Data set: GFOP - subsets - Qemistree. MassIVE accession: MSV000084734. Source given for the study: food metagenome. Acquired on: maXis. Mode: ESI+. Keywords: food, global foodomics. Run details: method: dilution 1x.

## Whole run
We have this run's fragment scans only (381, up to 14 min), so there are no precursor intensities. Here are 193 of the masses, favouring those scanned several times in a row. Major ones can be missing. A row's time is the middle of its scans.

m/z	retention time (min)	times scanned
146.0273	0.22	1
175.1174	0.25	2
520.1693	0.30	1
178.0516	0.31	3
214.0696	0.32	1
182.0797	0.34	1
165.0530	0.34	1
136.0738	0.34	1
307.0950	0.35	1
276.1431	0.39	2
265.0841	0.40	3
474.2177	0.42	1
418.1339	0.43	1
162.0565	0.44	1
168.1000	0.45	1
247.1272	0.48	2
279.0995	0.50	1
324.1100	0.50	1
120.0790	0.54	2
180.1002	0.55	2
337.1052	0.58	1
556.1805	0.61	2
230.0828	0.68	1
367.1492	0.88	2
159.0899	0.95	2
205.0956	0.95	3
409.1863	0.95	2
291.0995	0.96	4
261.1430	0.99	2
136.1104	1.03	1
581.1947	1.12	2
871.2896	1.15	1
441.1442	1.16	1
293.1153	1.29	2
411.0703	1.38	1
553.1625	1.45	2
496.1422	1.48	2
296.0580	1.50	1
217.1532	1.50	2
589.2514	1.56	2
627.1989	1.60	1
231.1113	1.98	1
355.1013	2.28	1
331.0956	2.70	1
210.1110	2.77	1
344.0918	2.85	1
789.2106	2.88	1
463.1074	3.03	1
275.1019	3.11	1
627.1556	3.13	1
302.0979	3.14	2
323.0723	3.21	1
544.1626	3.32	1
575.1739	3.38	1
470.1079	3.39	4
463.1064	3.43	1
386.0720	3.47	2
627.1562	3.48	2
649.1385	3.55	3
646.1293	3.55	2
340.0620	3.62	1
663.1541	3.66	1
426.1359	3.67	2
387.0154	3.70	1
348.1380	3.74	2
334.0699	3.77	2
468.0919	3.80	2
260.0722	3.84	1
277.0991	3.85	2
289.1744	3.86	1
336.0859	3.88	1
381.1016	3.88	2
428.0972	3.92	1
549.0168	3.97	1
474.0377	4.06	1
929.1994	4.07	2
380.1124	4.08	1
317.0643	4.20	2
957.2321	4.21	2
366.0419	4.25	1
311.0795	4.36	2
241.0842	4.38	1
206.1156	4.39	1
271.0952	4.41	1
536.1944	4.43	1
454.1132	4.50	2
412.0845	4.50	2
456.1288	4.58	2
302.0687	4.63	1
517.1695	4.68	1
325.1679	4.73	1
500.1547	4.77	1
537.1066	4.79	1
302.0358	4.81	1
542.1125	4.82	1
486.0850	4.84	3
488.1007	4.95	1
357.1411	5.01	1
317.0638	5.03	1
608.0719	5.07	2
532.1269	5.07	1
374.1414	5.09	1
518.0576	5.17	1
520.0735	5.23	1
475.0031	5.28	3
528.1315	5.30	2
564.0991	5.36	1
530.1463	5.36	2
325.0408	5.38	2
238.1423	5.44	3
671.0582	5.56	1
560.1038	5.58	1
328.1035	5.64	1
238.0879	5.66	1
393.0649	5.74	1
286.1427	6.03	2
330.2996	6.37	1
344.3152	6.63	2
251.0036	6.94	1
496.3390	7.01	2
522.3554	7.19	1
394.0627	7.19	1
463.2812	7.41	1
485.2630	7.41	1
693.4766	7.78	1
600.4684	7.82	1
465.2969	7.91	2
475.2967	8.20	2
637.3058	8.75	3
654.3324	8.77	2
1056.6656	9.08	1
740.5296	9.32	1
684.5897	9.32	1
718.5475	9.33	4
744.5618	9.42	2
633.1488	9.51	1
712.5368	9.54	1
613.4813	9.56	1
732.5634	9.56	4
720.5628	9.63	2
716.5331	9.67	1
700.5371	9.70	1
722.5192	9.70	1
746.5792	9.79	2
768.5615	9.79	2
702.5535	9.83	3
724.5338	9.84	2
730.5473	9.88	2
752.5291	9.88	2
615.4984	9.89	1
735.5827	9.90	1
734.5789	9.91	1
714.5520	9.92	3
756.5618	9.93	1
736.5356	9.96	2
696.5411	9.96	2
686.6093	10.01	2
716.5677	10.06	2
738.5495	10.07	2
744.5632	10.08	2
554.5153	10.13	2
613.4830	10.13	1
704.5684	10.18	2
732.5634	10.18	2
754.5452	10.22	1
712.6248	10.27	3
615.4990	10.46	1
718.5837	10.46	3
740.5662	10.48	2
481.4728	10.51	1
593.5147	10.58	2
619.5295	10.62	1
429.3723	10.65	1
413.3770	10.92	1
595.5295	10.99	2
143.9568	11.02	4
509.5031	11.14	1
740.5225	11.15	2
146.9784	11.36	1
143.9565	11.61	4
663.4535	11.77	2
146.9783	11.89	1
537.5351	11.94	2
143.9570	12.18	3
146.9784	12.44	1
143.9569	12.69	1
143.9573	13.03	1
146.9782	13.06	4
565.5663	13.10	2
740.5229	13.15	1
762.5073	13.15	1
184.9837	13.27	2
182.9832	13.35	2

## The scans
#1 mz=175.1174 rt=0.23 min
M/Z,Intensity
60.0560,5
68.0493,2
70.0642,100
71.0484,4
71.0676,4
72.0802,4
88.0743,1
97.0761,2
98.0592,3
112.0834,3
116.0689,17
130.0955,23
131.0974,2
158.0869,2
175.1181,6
Level 2: Arginine | C6H14N4O2 | [M+H]+ | N=C(N)NCCCC(N)C(=O)O. (Carboxylic acids and derivatives).
Annotated peaks: 175.1181 = C6H15N4O2+ (precursor) | 130.0955 = C5H12N3O+ (CH3NO lost) | 116.0689 = C5H10NO2+ (*CCCC(N)C(=O)O) | 98.0592 = C5H8NO+ (CH7N3O lost) | 97.0761 = C5H9N2+ (CH6N2O2 lost) | 88.0743 = C4H10NO+ (C2H5N3O lost) | 72.0802 = C4H10N+ | 71.0484 = C4H7O+ | 70.0642 = C4H8N+

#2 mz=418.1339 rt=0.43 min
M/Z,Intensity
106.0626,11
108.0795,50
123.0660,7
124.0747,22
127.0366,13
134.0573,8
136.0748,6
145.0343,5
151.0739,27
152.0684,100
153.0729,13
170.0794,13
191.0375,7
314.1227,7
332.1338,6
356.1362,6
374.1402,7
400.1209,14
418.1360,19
Likely Cc1ncc(COC2OC(COC(=O)CC(=O)O)C(O)C(O)C2O)c(CO)c1O or a close isomer (C17H23NO11, [M+H]+). Class: Pyridines and derivatives.
Annotated peaks: 400.1209 = C17H22NO10+ (H2O lost) | 374.1402 = C16H24NO9+ (CO2 lost) | 332.1338 = C14H22NO8+ (C3H2O3 lost) | 314.1227 = C14H20NO7+ | 170.0794 = C8H12NO3+ | 152.0684 = C8H10NO2+ | 151.0739 = C9H11O2+ | 136.0748 = C8H10NO+ | 134.0573 = C8H8NO+ | 127.0366 = C6H7O3+ | 124.0747 = C7H10NO+ | 108.0795 = C7H10N+ | 106.0626 = C7H8N+

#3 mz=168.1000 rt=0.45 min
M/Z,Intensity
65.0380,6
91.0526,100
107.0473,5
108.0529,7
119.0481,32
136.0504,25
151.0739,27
Neutral formula C9H13NO2 ([M+H]+); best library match 3-methoxytyramine, SMILES COc1cc(CCN)ccc1O. Belongs to Benzenoids / Phenols.
Annotated peaks: 151.0739 = C9H11O2+ (NH3 lost) | 119.0481 = C8H7O+ | 107.0473 = C7H7O+ hydroxybenzyl | 91.0526 = C7H7+ benzyl/tropylium | 65.0380 = C5H5+

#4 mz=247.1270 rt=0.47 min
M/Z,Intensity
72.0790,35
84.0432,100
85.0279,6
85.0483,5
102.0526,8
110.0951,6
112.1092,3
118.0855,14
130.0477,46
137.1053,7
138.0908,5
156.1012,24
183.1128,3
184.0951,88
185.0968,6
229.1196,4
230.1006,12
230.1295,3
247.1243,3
Tentatively gamma-glutamylvaline, CC(C)C(NC(=O)CCC(N)C(=O)O)C(=O)O (C10H18N2O5, [M+H]+). Class: Carboxylic acids and derivatives.
Annotated peaks: 247.1243 = C10H19N2O5+ (precursor) | 230.1006 = C10H16NO5+ (NH3 lost) | 184.0951 = C9H14NO3+ (CH5NO2 lost) | 156.1012 = C8H14NO2+ (C2H5NO3 lost) | 138.0908 = C8H12NO+ | 137.1053 = C8H13N2+ | 130.0477 = C5H8NO3+ | 118.0855 = C5H12NO2+ | 110.0951 = C7H12N+ | 102.0526 = C4H8NO2+ | 85.0279 = C4H5O2+ | 84.0432 = C4H6NO+ | 72.0790 = C4H10N+
Possible structures for C10H18N2O5 [M+H]+ (probability): gamma-glutamylvaline, CC(C)C(NC(=O)CCC(N)C(=O)O)C(=O)O (56%) | 2-amino-5-[[(1S)-1-carboxybutyl]amino]-5-oxopentanoic acid, CCCC(NC(=O)CCC(N)C(=O)O)C(=O)O (4%) | H-glu-val-oh, CC(C)C(NC(=O)C(N)CCC(=O)O)C(=O)O (3%) | something else (37%)

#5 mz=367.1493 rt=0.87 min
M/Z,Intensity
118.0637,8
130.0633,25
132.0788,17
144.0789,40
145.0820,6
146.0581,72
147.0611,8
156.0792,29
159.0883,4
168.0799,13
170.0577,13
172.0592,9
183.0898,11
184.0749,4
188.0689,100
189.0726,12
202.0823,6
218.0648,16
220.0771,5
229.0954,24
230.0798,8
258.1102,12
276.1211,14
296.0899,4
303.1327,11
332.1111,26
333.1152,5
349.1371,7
[M+H]+, C17H22N2O7, NC(Cc1cn(C2OC(CO)C(O)C(O)C2O)c2ccccc12)C(=O)O, 1-beta-D-Glucopyranosyl-L-tryptophan [level 2]. Belongs to Nucleoside and nucleotide analogues.
Annotated peaks: 332.1111 = C17H18NO6+ (H2O + NH3 lost) | 303.1327 = C16H19N2O4+ (CH2O2 + H2O lost) | 276.1211 = C15H18NO4+ (C2H5NO3 lost) | 258.1102 = C15H16NO3+ | 230.0798 = C13H12NO3+ | 229.0954 = C13H13N2O2+ | 220.0771 = C8H14NO6+ | 218.0648 = C8H12NO6+ | 188.0689 = C11H10NO2+ | 184.0749 = C12H10NO+ | 183.0898 = C12H11N2+ | 172.0592 = C7H10NO4+ | 170.0577 = C11H8NO+ | 168.0799 = C12H10N+ | 159.0883 = C10H11N2+ tryptophan immonium | 156.0792 = C11H10N+ | 146.0581 = C9H8NO+ | 144.0789 = C10H10N+ | 132.0788 = C9H10N+ | 130.0633 = C9H8N+ indolylmethyl (quinolinium) | 118.0637 = C8H8N+

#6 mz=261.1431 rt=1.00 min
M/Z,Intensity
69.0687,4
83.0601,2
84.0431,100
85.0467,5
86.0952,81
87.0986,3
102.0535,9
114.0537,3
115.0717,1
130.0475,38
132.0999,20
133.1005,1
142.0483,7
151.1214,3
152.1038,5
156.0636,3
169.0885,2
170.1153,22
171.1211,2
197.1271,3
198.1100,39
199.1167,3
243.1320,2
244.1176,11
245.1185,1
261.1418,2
C11H20N2O5, seen as [M+H]+. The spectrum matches gamma-Glutamylleucine, CC(C)CC(N=C(O)CCC(N)C(=O)O)C(=O)O (MSI level 2). Stereochemistry is not determined. Class: Carboxylic acids and derivatives.
Annotated peaks: 261.1418 = C11H21N2O5+ (precursor) | 198.1100 = C10H16NO3+ (CH5NO2 lost) | 197.1271 = C10H17N2O2+ (CH2O2 + H2O lost) | 170.1153 = C9H16NO2+ (C2H5NO3 lost) | 152.1038 = C9H14NO+ | 142.0483 = C6H8NO3+ | 132.0999 = C6H14NO2+ | 130.0475 = C5H8NO3+ | 114.0537 = C5H8NO2+ | 86.0952 = C5H12N+ | 84.0431 = C4H6NO+ | 69.0687 = C5H9+

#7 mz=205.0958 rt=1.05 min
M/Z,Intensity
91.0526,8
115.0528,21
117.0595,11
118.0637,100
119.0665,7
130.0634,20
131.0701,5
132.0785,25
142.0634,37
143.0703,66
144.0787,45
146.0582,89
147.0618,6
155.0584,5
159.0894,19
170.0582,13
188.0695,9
Neutral formula C11H12N2O2 ([M+H]+); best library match Tryptophan, SMILES NC(Cc1c[nH]c2ccccc12)C(=O)O. Class: Indoles and derivatives.
Annotated peaks: 188.0695 = C11H10NO2+ (NH3 lost) | 170.0582 = C11H8NO+ (H2O + NH3 lost) | 159.0894 = C10H11N2+ tryptophan immonium | 146.0582 = C9H8NO+ (C2H5NO lost) | 144.0787 = C10H10N+ (CH3NO2 lost) | 142.0634 = C10H8N+ (CH5NO2 lost) | 132.0785 = C9H10N+ (*Cc1c[nH]c2ccccc12) | 130.0634 = C9H8N+ indolylmethyl (quinolinium) | 118.0637 = C8H8N+ (*c1c[nH]c2ccccc12) | 115.0528 = C9H7+ (C2H6N2O2 lost) | 91.0526 = C7H7+

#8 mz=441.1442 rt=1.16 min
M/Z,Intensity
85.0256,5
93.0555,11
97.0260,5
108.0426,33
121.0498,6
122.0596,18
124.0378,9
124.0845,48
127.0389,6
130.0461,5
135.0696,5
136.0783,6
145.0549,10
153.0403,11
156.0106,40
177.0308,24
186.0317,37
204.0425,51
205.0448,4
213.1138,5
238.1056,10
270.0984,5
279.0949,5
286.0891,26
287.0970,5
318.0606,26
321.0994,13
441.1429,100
Likely Cc1cc(C)nc(NS(=O)(=O)c2ccc(NC3OC(CO)C(O)C(O)C3O)cc2)n1 (C18H24N4O7S, [M+H]+). Class: Benzene and substituted derivatives.
Annotated peaks: 441.1429 = C18H25N4O7S+ (precursor) | 270.0984 = C9H20NO6S+ | 238.1056 = C12H16NO4+ | 213.1138 = C9H17N4S+ | 153.0403 = C5H5N4O2+ | 136.0783 = C5H14NOS+ | 127.0389 = C6H7O3+ | 124.0845 = C6H10N3+ (*Nc1nc(C)cc(C)n1) | 124.0378 = C6H6NO2+ | 122.0596 = C7H8NO+ | 108.0426 = C6H6NO+
Possible structures for C18H24N4O7S [M+H]+ (probability): Cc1cc(C)nc(NS(=O)(=O)c2ccc(NC3OC(CO)C(O)C(O)C3O)cc2)n1 (74%) | something else (26%)

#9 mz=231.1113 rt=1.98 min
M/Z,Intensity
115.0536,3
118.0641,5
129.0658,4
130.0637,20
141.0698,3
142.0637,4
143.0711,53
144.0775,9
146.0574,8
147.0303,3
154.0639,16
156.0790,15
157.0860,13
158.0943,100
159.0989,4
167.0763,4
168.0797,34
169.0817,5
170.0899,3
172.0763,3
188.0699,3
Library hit: Tetrahydroharman-3-carboxylic acid; C13H14N2O2; [M+H]+; CC1NC(C(=O)O)Cc2c1[nH]c1ccccc21. Compound class: Alkaloids and derivatives / Harmala alkaloids.
Annotated peaks: 188.0699 = C11H10NO2+ (C2H5N lost) | 168.0797 = C12H10N+ (CH5NO2 lost) | 158.0943 = C11H12N+ (C2H3NO2 lost) | 156.0790 = C11H10N+ (C2H5NO2 lost) | 154.0639 = C11H8N+ (C2H7NO2 lost) | 146.0574 = C9H8NO+ (C4H7NO lost) | 142.0637 = C10H8N+ (C3H7NO2 lost) | 130.0637 = C9H8N+ indolylmethyl (quinolinium) | 118.0641 = C8H8N+

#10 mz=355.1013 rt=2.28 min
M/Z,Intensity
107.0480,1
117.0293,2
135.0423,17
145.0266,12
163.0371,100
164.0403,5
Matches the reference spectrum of Chlorogenic Acid. Formula C16H18O9, ion [M+H]+, structure O=C(C=Cc1ccc(O)c(O)c1)OC1CC(O)(C(=O)O)CC(O)C1O. Could also be Cryptochlorogenic acid (O=C(C=Cc1ccc(O)c(O)c1)OC1C(O)CC(O)(C(=O)O)CC1O). Belongs to Organic oxygen compounds > Organooxygen compounds.
Annotated peaks: 163.0371 = C9H7O3+ | 145.0266 = C9H5O2+ | 135.0423 = C8H7O2+

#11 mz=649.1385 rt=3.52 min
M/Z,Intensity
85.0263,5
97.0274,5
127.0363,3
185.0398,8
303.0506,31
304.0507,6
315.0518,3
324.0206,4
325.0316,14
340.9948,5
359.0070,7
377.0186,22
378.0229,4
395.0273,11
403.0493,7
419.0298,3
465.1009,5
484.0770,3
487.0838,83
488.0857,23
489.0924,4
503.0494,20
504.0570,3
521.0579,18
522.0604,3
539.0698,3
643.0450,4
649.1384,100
Tentatively q-Gal-glu, O=c1c(OC2OC(CO)C(O)C(O)C2O)c(-c2ccc(O)c(O)c2)oc2cc(OC3OC(CO)C(O)C(O)C3O)cc(O)c12 or a related isomer (C27H30O17, [M+Na]+). Class: Flavonoids.
Annotated peaks: 649.1384 = C27H30NaO17+ (precursor) | 403.0493 = C15H15O13+ | 303.0506 = C8H15O12+ | 185.0398 = C6H10NaO5+ | 97.0274 = C5H5O2+
Possible structures for C27H30O17 [M+Na]+ (probability): q-Gal-glu, O=c1c(OC2OC(CO)C(O)C(O)C2O)c(-c2ccc(O)c(O)c2)oc2cc(OC3OC(CO)C(O)C(O)C3O)cc(O)c12 (10%) | something else (90%)

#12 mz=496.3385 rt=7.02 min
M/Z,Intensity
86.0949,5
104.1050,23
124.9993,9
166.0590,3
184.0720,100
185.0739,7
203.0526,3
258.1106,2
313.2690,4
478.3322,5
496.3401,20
Fragments are those of a lysophosphatidylcholine. Mass fits LPC 16:0, C24H50NO7P, as [M+H]+.
Annotated peaks: 496.3401 = C24H51NO7P+ (precursor) | 313.2690 = C19H37O3+ | 124.9993 = C2H6O4P+ | 104.1050 = C5H14NO+ | 86.0949 = C5H12N+

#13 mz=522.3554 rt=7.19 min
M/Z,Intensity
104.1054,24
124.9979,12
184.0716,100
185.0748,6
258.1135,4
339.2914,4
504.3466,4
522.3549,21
Fragments are those of a lysophosphatidylcholine. Mass fits LPC 18:1, C26H52NO7P, as [M+H]+. The chain is known only by its carbons and double bonds.
Annotated peaks: 522.3549 = C26H53NO7P+ (precursor) | 184.0716 = C5H15NO4P+ | 124.9979 = C2H6O4P+ | 104.1054 = C5H14NO+

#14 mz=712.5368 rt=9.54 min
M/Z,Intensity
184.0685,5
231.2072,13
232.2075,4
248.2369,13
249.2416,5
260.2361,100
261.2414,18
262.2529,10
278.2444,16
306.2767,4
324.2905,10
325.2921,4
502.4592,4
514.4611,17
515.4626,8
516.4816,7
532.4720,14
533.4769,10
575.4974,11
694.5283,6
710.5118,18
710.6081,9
Tentatively the lipid HexCer 34:3;O3 (C40H73NO9, [M+H]+).
Annotated peaks: 575.4974 = C37H67O4+ | 533.4769 = C31H65O6+ | 532.4720 = C34H62NO3+ | 514.4611 = C34H60NO2+ | 502.4592 = C33H60NO2+ | 306.2767 = C20H36NO+ | 278.2444 = C18H32NO+ | 262.2529 = C18H32N+ | 260.2361 = C18H30N+ | 248.2369 = C17H30N+ | 231.2072 = C17H27+

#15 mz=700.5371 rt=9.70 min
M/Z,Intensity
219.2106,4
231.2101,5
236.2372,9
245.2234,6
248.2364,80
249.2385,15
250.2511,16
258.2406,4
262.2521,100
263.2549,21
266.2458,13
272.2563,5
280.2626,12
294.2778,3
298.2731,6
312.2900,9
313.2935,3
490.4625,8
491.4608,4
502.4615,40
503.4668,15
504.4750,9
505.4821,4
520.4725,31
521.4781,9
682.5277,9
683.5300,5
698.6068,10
Lipid HexCer 33:2;O3 (C39H73NO9, [M+H]+); chains and positions are not fixed.
Annotated peaks: 520.4725 = C33H62NO3+ | 504.4750 = C33H62NO2+ | 502.4615 = C33H60NO2+ | 491.4608 = C36H59+ | 312.2900 = C19H38NO2+ | 298.2731 = C18H36NO2+ | 280.2626 = C18H34NO+ | 272.2563 = C16H34NO2+ | 266.2458 = C17H32NO+ | 262.2521 = C18H32N+ | 258.2406 = C15H32NO2+ | 250.2511 = C17H32N+ | 248.2364 = C17H30N+ | 245.2234 = C18H29+ | 236.2372 = C16H30N+ | 231.2101 = C17H27+ | 219.2106 = C16H27+

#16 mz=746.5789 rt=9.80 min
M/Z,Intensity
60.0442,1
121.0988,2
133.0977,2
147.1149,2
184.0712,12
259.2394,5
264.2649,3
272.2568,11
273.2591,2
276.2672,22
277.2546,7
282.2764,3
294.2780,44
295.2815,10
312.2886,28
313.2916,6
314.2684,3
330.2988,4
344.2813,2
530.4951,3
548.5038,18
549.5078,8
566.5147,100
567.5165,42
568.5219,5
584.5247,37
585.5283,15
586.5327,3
Tentatively the lipid HexCer 35:1;O4 (C41H79NO10, [M+H]+).
Annotated peaks: 584.5247 = C35H70NO5+ | 566.5147 = C35H68NO4+ | 548.5038 = C35H66NO3+ | 312.2886 = C19H38NO2+ | 294.2780 = C19H36NO+ | 276.2672 = C19H34N+ | 272.2568 = C16H34NO2+ | 259.2394 = C19H31+

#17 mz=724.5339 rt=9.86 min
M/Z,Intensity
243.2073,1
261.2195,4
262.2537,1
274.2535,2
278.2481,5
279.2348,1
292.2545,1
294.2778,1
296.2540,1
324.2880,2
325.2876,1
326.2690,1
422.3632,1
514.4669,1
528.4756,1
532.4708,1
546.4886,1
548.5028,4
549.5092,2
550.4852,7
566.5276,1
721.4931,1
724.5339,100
Likely the lipid HexCer 33:1;O3 (C39H75NO9, [M+Na]+). Another ion of the same compound would help confirm this.
Annotated peaks: 724.5339 = C39H75NNaO9+ (precursor) | 566.5276 = C37H69NNaO+ | 548.5028 = C35H66NO3+ | 546.4886 = C35H64NO3+ | 532.4708 = C34H62NO3+ | 528.4756 = C33H63NNaO2+ | 422.3632 = C26H48NO3+ | 326.2690 = C19H36NO3+ | 325.2876 = C24H37+ | 324.2880 = C20H38NO2+ | 294.2778 = C19H36NO+ | 278.2481 = C18H32NO+ | 261.2195 = C18H29O+

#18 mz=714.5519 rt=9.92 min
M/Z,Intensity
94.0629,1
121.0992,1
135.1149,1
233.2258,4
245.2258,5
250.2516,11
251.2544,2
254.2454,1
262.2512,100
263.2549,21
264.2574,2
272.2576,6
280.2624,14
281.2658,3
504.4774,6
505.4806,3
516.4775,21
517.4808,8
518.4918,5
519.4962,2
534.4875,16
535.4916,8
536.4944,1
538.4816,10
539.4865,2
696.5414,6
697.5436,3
Tentatively the lipid HexCer 34:2;O3 (C40H75NO9, [M+H]+).
Annotated peaks: 696.5414 = C40H74NO8+ (H2O lost) | 538.4816 = C33H64NO4+ | 534.4875 = C34H64NO3+ | 518.4918 = C34H64NO2+ | 516.4775 = C34H62NO2+ | 504.4774 = C33H62NO2+ | 280.2624 = C18H34NO+ | 272.2576 = C16H34NO2+ | 262.2512 = C18H32N+ | 250.2516 = C17H32N+ | 245.2258 = C18H29+ | 233.2258 = C17H29+

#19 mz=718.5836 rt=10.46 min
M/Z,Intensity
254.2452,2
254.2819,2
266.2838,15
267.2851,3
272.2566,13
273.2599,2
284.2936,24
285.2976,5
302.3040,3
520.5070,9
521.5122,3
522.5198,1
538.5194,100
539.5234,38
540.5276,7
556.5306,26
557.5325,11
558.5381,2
Likely the lipid HexCer 34:0;O3 (C40H79NO9, [M+H]+).
Annotated peaks: 538.5194 = C34H68NO3+ | 520.5070 = C34H66NO2+ | 284.2936 = C18H38NO+ | 272.2566 = C16H34NO2+ | 266.2838 = C18H36N+

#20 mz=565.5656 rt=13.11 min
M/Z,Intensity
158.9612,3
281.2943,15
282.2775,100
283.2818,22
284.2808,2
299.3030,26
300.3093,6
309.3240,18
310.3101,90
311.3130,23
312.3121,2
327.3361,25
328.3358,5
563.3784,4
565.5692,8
Tentatively N-[2-(hexadecanoylamino)ethyl]octadecanamide, CCCCCCCCCCCCCCCCCC(=O)NCCNC(=O)CCCCCCCCCCCCCCC or a related isomer (C36H72N2O2, [M+H]+). Class: Fatty Acyls.
Annotated peaks: 327.3361 = C20H43N2O+ | 310.3101 = C20H40NO+ | 309.3240 = C20H41N2+ | 299.3030 = C18H39N2O+ | 282.2775 = C18H36NO+ | 281.2943 = C18H37N2+

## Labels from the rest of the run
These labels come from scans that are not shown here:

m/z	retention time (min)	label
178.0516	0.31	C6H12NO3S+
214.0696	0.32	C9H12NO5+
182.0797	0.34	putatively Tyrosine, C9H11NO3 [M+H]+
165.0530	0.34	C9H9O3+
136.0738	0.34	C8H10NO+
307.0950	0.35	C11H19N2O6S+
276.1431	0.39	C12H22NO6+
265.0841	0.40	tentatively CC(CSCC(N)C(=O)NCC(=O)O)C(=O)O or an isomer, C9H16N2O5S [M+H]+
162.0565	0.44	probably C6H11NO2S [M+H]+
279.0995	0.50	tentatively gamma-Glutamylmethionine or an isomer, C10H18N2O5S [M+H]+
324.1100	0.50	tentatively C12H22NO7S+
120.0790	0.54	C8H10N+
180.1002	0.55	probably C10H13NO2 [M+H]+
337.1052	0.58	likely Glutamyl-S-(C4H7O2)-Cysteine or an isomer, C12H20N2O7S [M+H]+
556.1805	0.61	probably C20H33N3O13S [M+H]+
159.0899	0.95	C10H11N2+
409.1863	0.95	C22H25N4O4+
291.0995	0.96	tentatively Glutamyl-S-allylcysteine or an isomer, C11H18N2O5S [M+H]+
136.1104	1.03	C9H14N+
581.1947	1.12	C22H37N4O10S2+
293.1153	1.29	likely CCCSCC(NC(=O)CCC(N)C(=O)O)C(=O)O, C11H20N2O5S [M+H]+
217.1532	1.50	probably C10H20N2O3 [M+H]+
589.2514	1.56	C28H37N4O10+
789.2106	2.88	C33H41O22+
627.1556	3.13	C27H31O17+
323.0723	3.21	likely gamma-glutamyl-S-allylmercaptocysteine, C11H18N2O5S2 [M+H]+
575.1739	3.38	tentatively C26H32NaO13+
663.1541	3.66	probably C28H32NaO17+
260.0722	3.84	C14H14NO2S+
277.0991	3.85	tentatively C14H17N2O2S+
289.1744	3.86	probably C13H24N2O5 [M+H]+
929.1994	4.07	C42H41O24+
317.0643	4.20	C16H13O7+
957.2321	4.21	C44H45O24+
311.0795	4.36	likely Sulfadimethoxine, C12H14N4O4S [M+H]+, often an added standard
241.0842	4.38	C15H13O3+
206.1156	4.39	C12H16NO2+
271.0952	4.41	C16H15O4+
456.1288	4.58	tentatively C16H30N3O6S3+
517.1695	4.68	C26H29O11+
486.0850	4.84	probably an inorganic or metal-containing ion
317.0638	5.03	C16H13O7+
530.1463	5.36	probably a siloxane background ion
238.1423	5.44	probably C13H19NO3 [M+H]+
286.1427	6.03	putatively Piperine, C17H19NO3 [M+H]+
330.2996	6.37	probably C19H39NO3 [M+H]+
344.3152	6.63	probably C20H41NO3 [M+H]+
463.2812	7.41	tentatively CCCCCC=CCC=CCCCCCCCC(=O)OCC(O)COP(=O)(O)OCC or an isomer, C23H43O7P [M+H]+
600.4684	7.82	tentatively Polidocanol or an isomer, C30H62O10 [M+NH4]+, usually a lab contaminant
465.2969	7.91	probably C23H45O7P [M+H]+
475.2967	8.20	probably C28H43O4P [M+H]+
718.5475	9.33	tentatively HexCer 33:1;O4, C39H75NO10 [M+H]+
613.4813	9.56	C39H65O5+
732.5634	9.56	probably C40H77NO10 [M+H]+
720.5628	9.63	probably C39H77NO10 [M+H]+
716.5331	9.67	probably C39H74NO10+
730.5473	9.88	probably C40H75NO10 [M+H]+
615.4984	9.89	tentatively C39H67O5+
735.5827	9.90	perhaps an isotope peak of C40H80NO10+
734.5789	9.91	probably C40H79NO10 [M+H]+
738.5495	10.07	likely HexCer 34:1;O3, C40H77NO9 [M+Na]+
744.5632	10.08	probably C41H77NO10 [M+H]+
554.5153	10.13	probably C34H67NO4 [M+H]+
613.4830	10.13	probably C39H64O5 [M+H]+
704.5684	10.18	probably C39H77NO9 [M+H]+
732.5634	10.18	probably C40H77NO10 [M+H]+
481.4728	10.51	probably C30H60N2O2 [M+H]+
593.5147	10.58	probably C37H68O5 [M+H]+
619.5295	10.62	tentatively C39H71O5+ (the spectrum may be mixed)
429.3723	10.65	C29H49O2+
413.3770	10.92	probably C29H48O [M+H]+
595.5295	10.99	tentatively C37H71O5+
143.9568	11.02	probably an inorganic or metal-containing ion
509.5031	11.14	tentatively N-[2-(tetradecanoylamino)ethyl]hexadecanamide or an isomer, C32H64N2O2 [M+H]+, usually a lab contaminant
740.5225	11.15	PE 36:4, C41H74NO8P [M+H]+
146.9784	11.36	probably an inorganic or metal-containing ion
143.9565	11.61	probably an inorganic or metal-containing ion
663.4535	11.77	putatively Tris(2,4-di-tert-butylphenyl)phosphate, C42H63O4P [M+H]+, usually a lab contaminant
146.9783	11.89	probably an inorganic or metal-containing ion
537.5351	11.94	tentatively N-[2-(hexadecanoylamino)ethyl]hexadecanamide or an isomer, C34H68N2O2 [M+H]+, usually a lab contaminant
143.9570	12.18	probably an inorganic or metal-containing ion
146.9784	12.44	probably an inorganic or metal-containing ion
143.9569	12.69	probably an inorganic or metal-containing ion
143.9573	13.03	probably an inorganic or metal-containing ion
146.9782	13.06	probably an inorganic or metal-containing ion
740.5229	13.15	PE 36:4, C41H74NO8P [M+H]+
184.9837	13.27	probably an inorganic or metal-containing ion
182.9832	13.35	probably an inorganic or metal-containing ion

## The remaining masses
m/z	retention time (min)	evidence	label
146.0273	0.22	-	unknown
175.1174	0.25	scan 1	putatively Arginine, C6H14N4O2 [M+H]+
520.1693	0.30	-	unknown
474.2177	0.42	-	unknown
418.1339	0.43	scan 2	likely Cc1ncc(COC2OC(COC(=O)CC(=O)O)C(O)C(O)C2O)c(CO)c1O or an isomer, C17H23NO11 [M+H]+
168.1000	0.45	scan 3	putatively 3-methoxytyramine, C9H13NO2 [M+H]+
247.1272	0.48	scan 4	tentatively gamma-glutamylvaline, C10H18N2O5 [M+H]+
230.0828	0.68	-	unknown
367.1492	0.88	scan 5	putatively 1-beta-D-Glucopyranosyl-L-tryptophan, C17H22N2O7 [M+H]+
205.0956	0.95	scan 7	putatively Tryptophan, C11H12N2O2 [M+H]+
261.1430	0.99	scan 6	putatively gamma-Glutamylleucine or an isomer, C11H20N2O5 [M+H]+
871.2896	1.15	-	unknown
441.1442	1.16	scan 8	likely Cc1cc(C)nc(NS(=O)(=O)c2ccc(NC3OC(CO)C(O)C(O)C3O)cc2)n1, C18H24N4O7S [M+H]+
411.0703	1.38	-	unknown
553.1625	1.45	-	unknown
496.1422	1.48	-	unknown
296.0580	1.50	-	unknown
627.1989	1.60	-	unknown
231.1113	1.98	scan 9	putatively Tetrahydroharman-3-carboxylic acid, C13H14N2O2 [M+H]+
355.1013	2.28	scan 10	putatively Chlorogenic Acid or an isomer, C16H18O9 [M+H]+
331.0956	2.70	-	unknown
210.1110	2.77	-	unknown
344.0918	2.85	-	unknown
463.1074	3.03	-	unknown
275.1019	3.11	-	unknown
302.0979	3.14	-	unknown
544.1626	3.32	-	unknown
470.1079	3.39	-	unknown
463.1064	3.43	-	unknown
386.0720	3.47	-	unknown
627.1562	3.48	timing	probably [M+H]+ of the molecule that gives 649.1385 (tentatively q-Gal-glu or an isomer)
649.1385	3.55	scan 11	tentatively q-Gal-glu or an isomer, C27H30O17 [M+Na]+
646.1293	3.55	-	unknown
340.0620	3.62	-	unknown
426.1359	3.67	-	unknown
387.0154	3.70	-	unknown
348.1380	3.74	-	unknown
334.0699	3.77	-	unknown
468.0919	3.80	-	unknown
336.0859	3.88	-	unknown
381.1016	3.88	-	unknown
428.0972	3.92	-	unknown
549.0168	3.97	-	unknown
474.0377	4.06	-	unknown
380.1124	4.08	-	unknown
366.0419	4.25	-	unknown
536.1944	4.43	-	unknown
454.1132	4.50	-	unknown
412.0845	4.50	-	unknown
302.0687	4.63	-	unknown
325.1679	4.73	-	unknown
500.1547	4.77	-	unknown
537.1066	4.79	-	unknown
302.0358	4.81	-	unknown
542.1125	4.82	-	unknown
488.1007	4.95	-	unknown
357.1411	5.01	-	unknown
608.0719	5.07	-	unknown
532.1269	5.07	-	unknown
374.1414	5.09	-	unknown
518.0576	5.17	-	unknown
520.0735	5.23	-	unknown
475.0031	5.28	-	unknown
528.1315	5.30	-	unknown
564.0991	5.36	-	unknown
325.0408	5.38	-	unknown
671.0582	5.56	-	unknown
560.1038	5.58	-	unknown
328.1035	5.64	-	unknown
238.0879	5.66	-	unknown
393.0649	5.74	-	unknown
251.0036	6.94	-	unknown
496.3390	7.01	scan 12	LPC 16:0, C24H50NO7P [M+H]+
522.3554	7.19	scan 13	LPC 18:1, C26H52NO7P [M+H]+
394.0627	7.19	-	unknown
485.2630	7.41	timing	probably [M+Na]+ of the molecule that gives 463.2812 (tentatively CCCCCC=CCC=CCCCCCCCC(=O)OCC(O)COP(=O)(O)OCC or an isomer)
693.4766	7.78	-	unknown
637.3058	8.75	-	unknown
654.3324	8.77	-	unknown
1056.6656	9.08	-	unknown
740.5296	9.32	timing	probably [M+Na]+ of the molecule that gives 718.5475 (tentatively HexCer 33:1;O4)
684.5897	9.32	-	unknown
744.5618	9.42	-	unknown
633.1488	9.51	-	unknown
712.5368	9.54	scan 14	tentatively HexCer 34:3;O3, C40H73NO9 [M+H]+
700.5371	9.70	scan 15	HexCer 33:2;O3, C39H73NO9 [M+H]+
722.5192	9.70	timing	probably [M+Na]+ of the molecule that gives 700.5371 (HexCer 33:2;O3)
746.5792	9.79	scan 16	tentatively HexCer 35:1;O4, C41H79NO10 [M+H]+
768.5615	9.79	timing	probably [M+Na]+ of the molecule that gives 746.5792 (tentatively HexCer 35:1;O4)
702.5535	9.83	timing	probably [M+H]+ of the molecule that gives 724.5338 (likely HexCer 33:1;O3)
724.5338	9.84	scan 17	likely HexCer 33:1;O3, C39H75NO9 [M+Na]+
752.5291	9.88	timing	probably [M+Na]+ of the molecule that gives 730.5473 (C40H75NO10)
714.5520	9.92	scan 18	tentatively HexCer 34:2;O3, C40H75NO9 [M+H]+
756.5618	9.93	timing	probably [M+Na]+ of the molecule that gives 734.5789 (C40H79NO10)
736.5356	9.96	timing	probably [M+Na]+ of the molecule that gives 714.5520 (tentatively HexCer 34:2;O3)
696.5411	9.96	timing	probably [M+H-H2O]+ of the molecule that gives 714.5520 (tentatively HexCer 34:2;O3)
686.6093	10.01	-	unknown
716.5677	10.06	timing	probably [M+H]+ of the molecule that gives 738.5495 (likely HexCer 34:1;O3)
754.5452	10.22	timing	probably [M+Na]+ of the molecule that gives 732.5634 (C40H77NO10)
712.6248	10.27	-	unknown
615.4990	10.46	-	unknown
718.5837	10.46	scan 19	likely HexCer 34:0;O3, C40H79NO9 [M+H]+
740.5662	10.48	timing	probably [M+Na]+ of the molecule that gives 718.5837 (likely HexCer 34:0;O3)
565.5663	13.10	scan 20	tentatively N-[2-(hexadecanoylamino)ethyl]octadecanamide or an isomer, C36H72N2O2 [M+H]+, usually a lab contaminant
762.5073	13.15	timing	probably [M+Na]+ of the molecule that gives 740.5229 (PE 36:4)

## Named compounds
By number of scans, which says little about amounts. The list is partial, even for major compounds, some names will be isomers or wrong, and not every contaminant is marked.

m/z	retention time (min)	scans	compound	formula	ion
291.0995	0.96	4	tentatively Glutamyl-S-allylcysteine or an isomer	C11H18N2O5S	[M+H]+
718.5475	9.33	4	tentatively HexCer 33:1;O4	C39H75NO10	[M+H]+
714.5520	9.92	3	tentatively HexCer 34:2;O3	C40H75NO9	[M+H]+
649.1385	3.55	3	tentatively q-Gal-glu or an isomer	C27H30O17	[M+Na]+
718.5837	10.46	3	likely HexCer 34:0;O3	C40H79NO9	[M+H]+
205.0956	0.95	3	putatively Tryptophan	C11H12N2O2	[M+H]+
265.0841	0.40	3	tentatively CC(CSCC(N)C(=O)NCC(=O)O)C(=O)O or an isomer	C9H16N2O5S	[M+H]+
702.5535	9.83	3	likely HexCer 33:1;O3	C39H75NO9	probably [M+H]+
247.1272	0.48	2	tentatively gamma-glutamylvaline	C10H18N2O5	[M+H]+
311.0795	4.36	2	likely Sulfadimethoxine, often an added standard	C12H14N4O4S	[M+H]+
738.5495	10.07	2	likely HexCer 34:1;O3	C40H77NO9	[M+Na]+
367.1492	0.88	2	putatively 1-beta-D-Glucopyranosyl-L-tryptophan	C17H22N2O7	[M+H]+
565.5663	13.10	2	tentatively N-[2-(hexadecanoylamino)ethyl]octadecanamide or an isomer, usually a lab contaminant	C36H72N2O2	[M+H]+
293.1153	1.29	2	likely CCCSCC(NC(=O)CCC(N)C(=O)O)C(=O)O	C11H20N2O5S	[M+H]+
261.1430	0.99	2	putatively gamma-Glutamylleucine or an isomer	C11H20N2O5	[M+H]+
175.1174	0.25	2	putatively Arginine	C6H14N4O2	[M+H]+
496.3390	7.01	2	LPC 16:0	C24H50NO7P	[M+H]+
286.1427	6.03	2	putatively Piperine	C17H19NO3	[M+H]+
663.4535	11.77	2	putatively Tris(2,4-di-tert-butylphenyl)phosphate, usually a lab contaminant	C42H63O4P	[M+H]+
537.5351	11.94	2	tentatively N-[2-(hexadecanoylamino)ethyl]hexadecanamide or an isomer, usually a lab contaminant	C34H68N2O2	[M+H]+
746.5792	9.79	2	tentatively HexCer 35:1;O4	C41H79NO10	[M+H]+
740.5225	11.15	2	PE 36:4	C41H74NO8P	[M+H]+
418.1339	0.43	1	likely Cc1ncc(COC2OC(COC(=O)CC(=O)O)C(O)C(O)C2O)c(CO)c1O or an isomer	C17H23NO11	[M+H]+
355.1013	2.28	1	putatively Chlorogenic Acid or an isomer	C16H18O9	[M+H]+
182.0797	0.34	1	putatively Tyrosine	C9H11NO3	[M+H]+
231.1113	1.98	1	putatively Tetrahydroharman-3-carboxylic acid	C13H14N2O2	[M+H]+
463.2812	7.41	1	tentatively CCCCCC=CCC=CCCCCCCCC(=O)OCC(O)COP(=O)(O)OCC or an isomer	C23H43O7P	[M+H]+
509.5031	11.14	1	tentatively N-[2-(tetradecanoylamino)ethyl]hexadecanamide or an isomer, usually a lab contaminant	C32H64N2O2	[M+H]+
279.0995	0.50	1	tentatively gamma-Glutamylmethionine or an isomer	C10H18N2O5S	[M+H]+
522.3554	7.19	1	LPC 18:1	C26H52NO7P	[M+H]+
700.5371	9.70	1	HexCer 33:2;O3	C39H73NO9	[M+H]+
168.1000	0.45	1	putatively 3-methoxytyramine	C9H13NO2	[M+H]+
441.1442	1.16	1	likely Cc1cc(C)nc(NS(=O)(=O)c2ccc(NC3OC(CO)C(O)C(O)C3O)cc2)n1	C18H24N4O7S	[M+H]+
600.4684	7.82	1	tentatively Polidocanol or an isomer, usually a lab contaminant	C30H62O10	[M+NH4]+
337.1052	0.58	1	likely Glutamyl-S-(C4H7O2)-Cysteine or an isomer	C12H20N2O7S	[M+H]+
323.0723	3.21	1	likely gamma-glutamyl-S-allylmercaptocysteine	C11H18N2O5S2	[M+H]+
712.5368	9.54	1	tentatively HexCer 34:3;O3	C40H73NO9	[M+H]+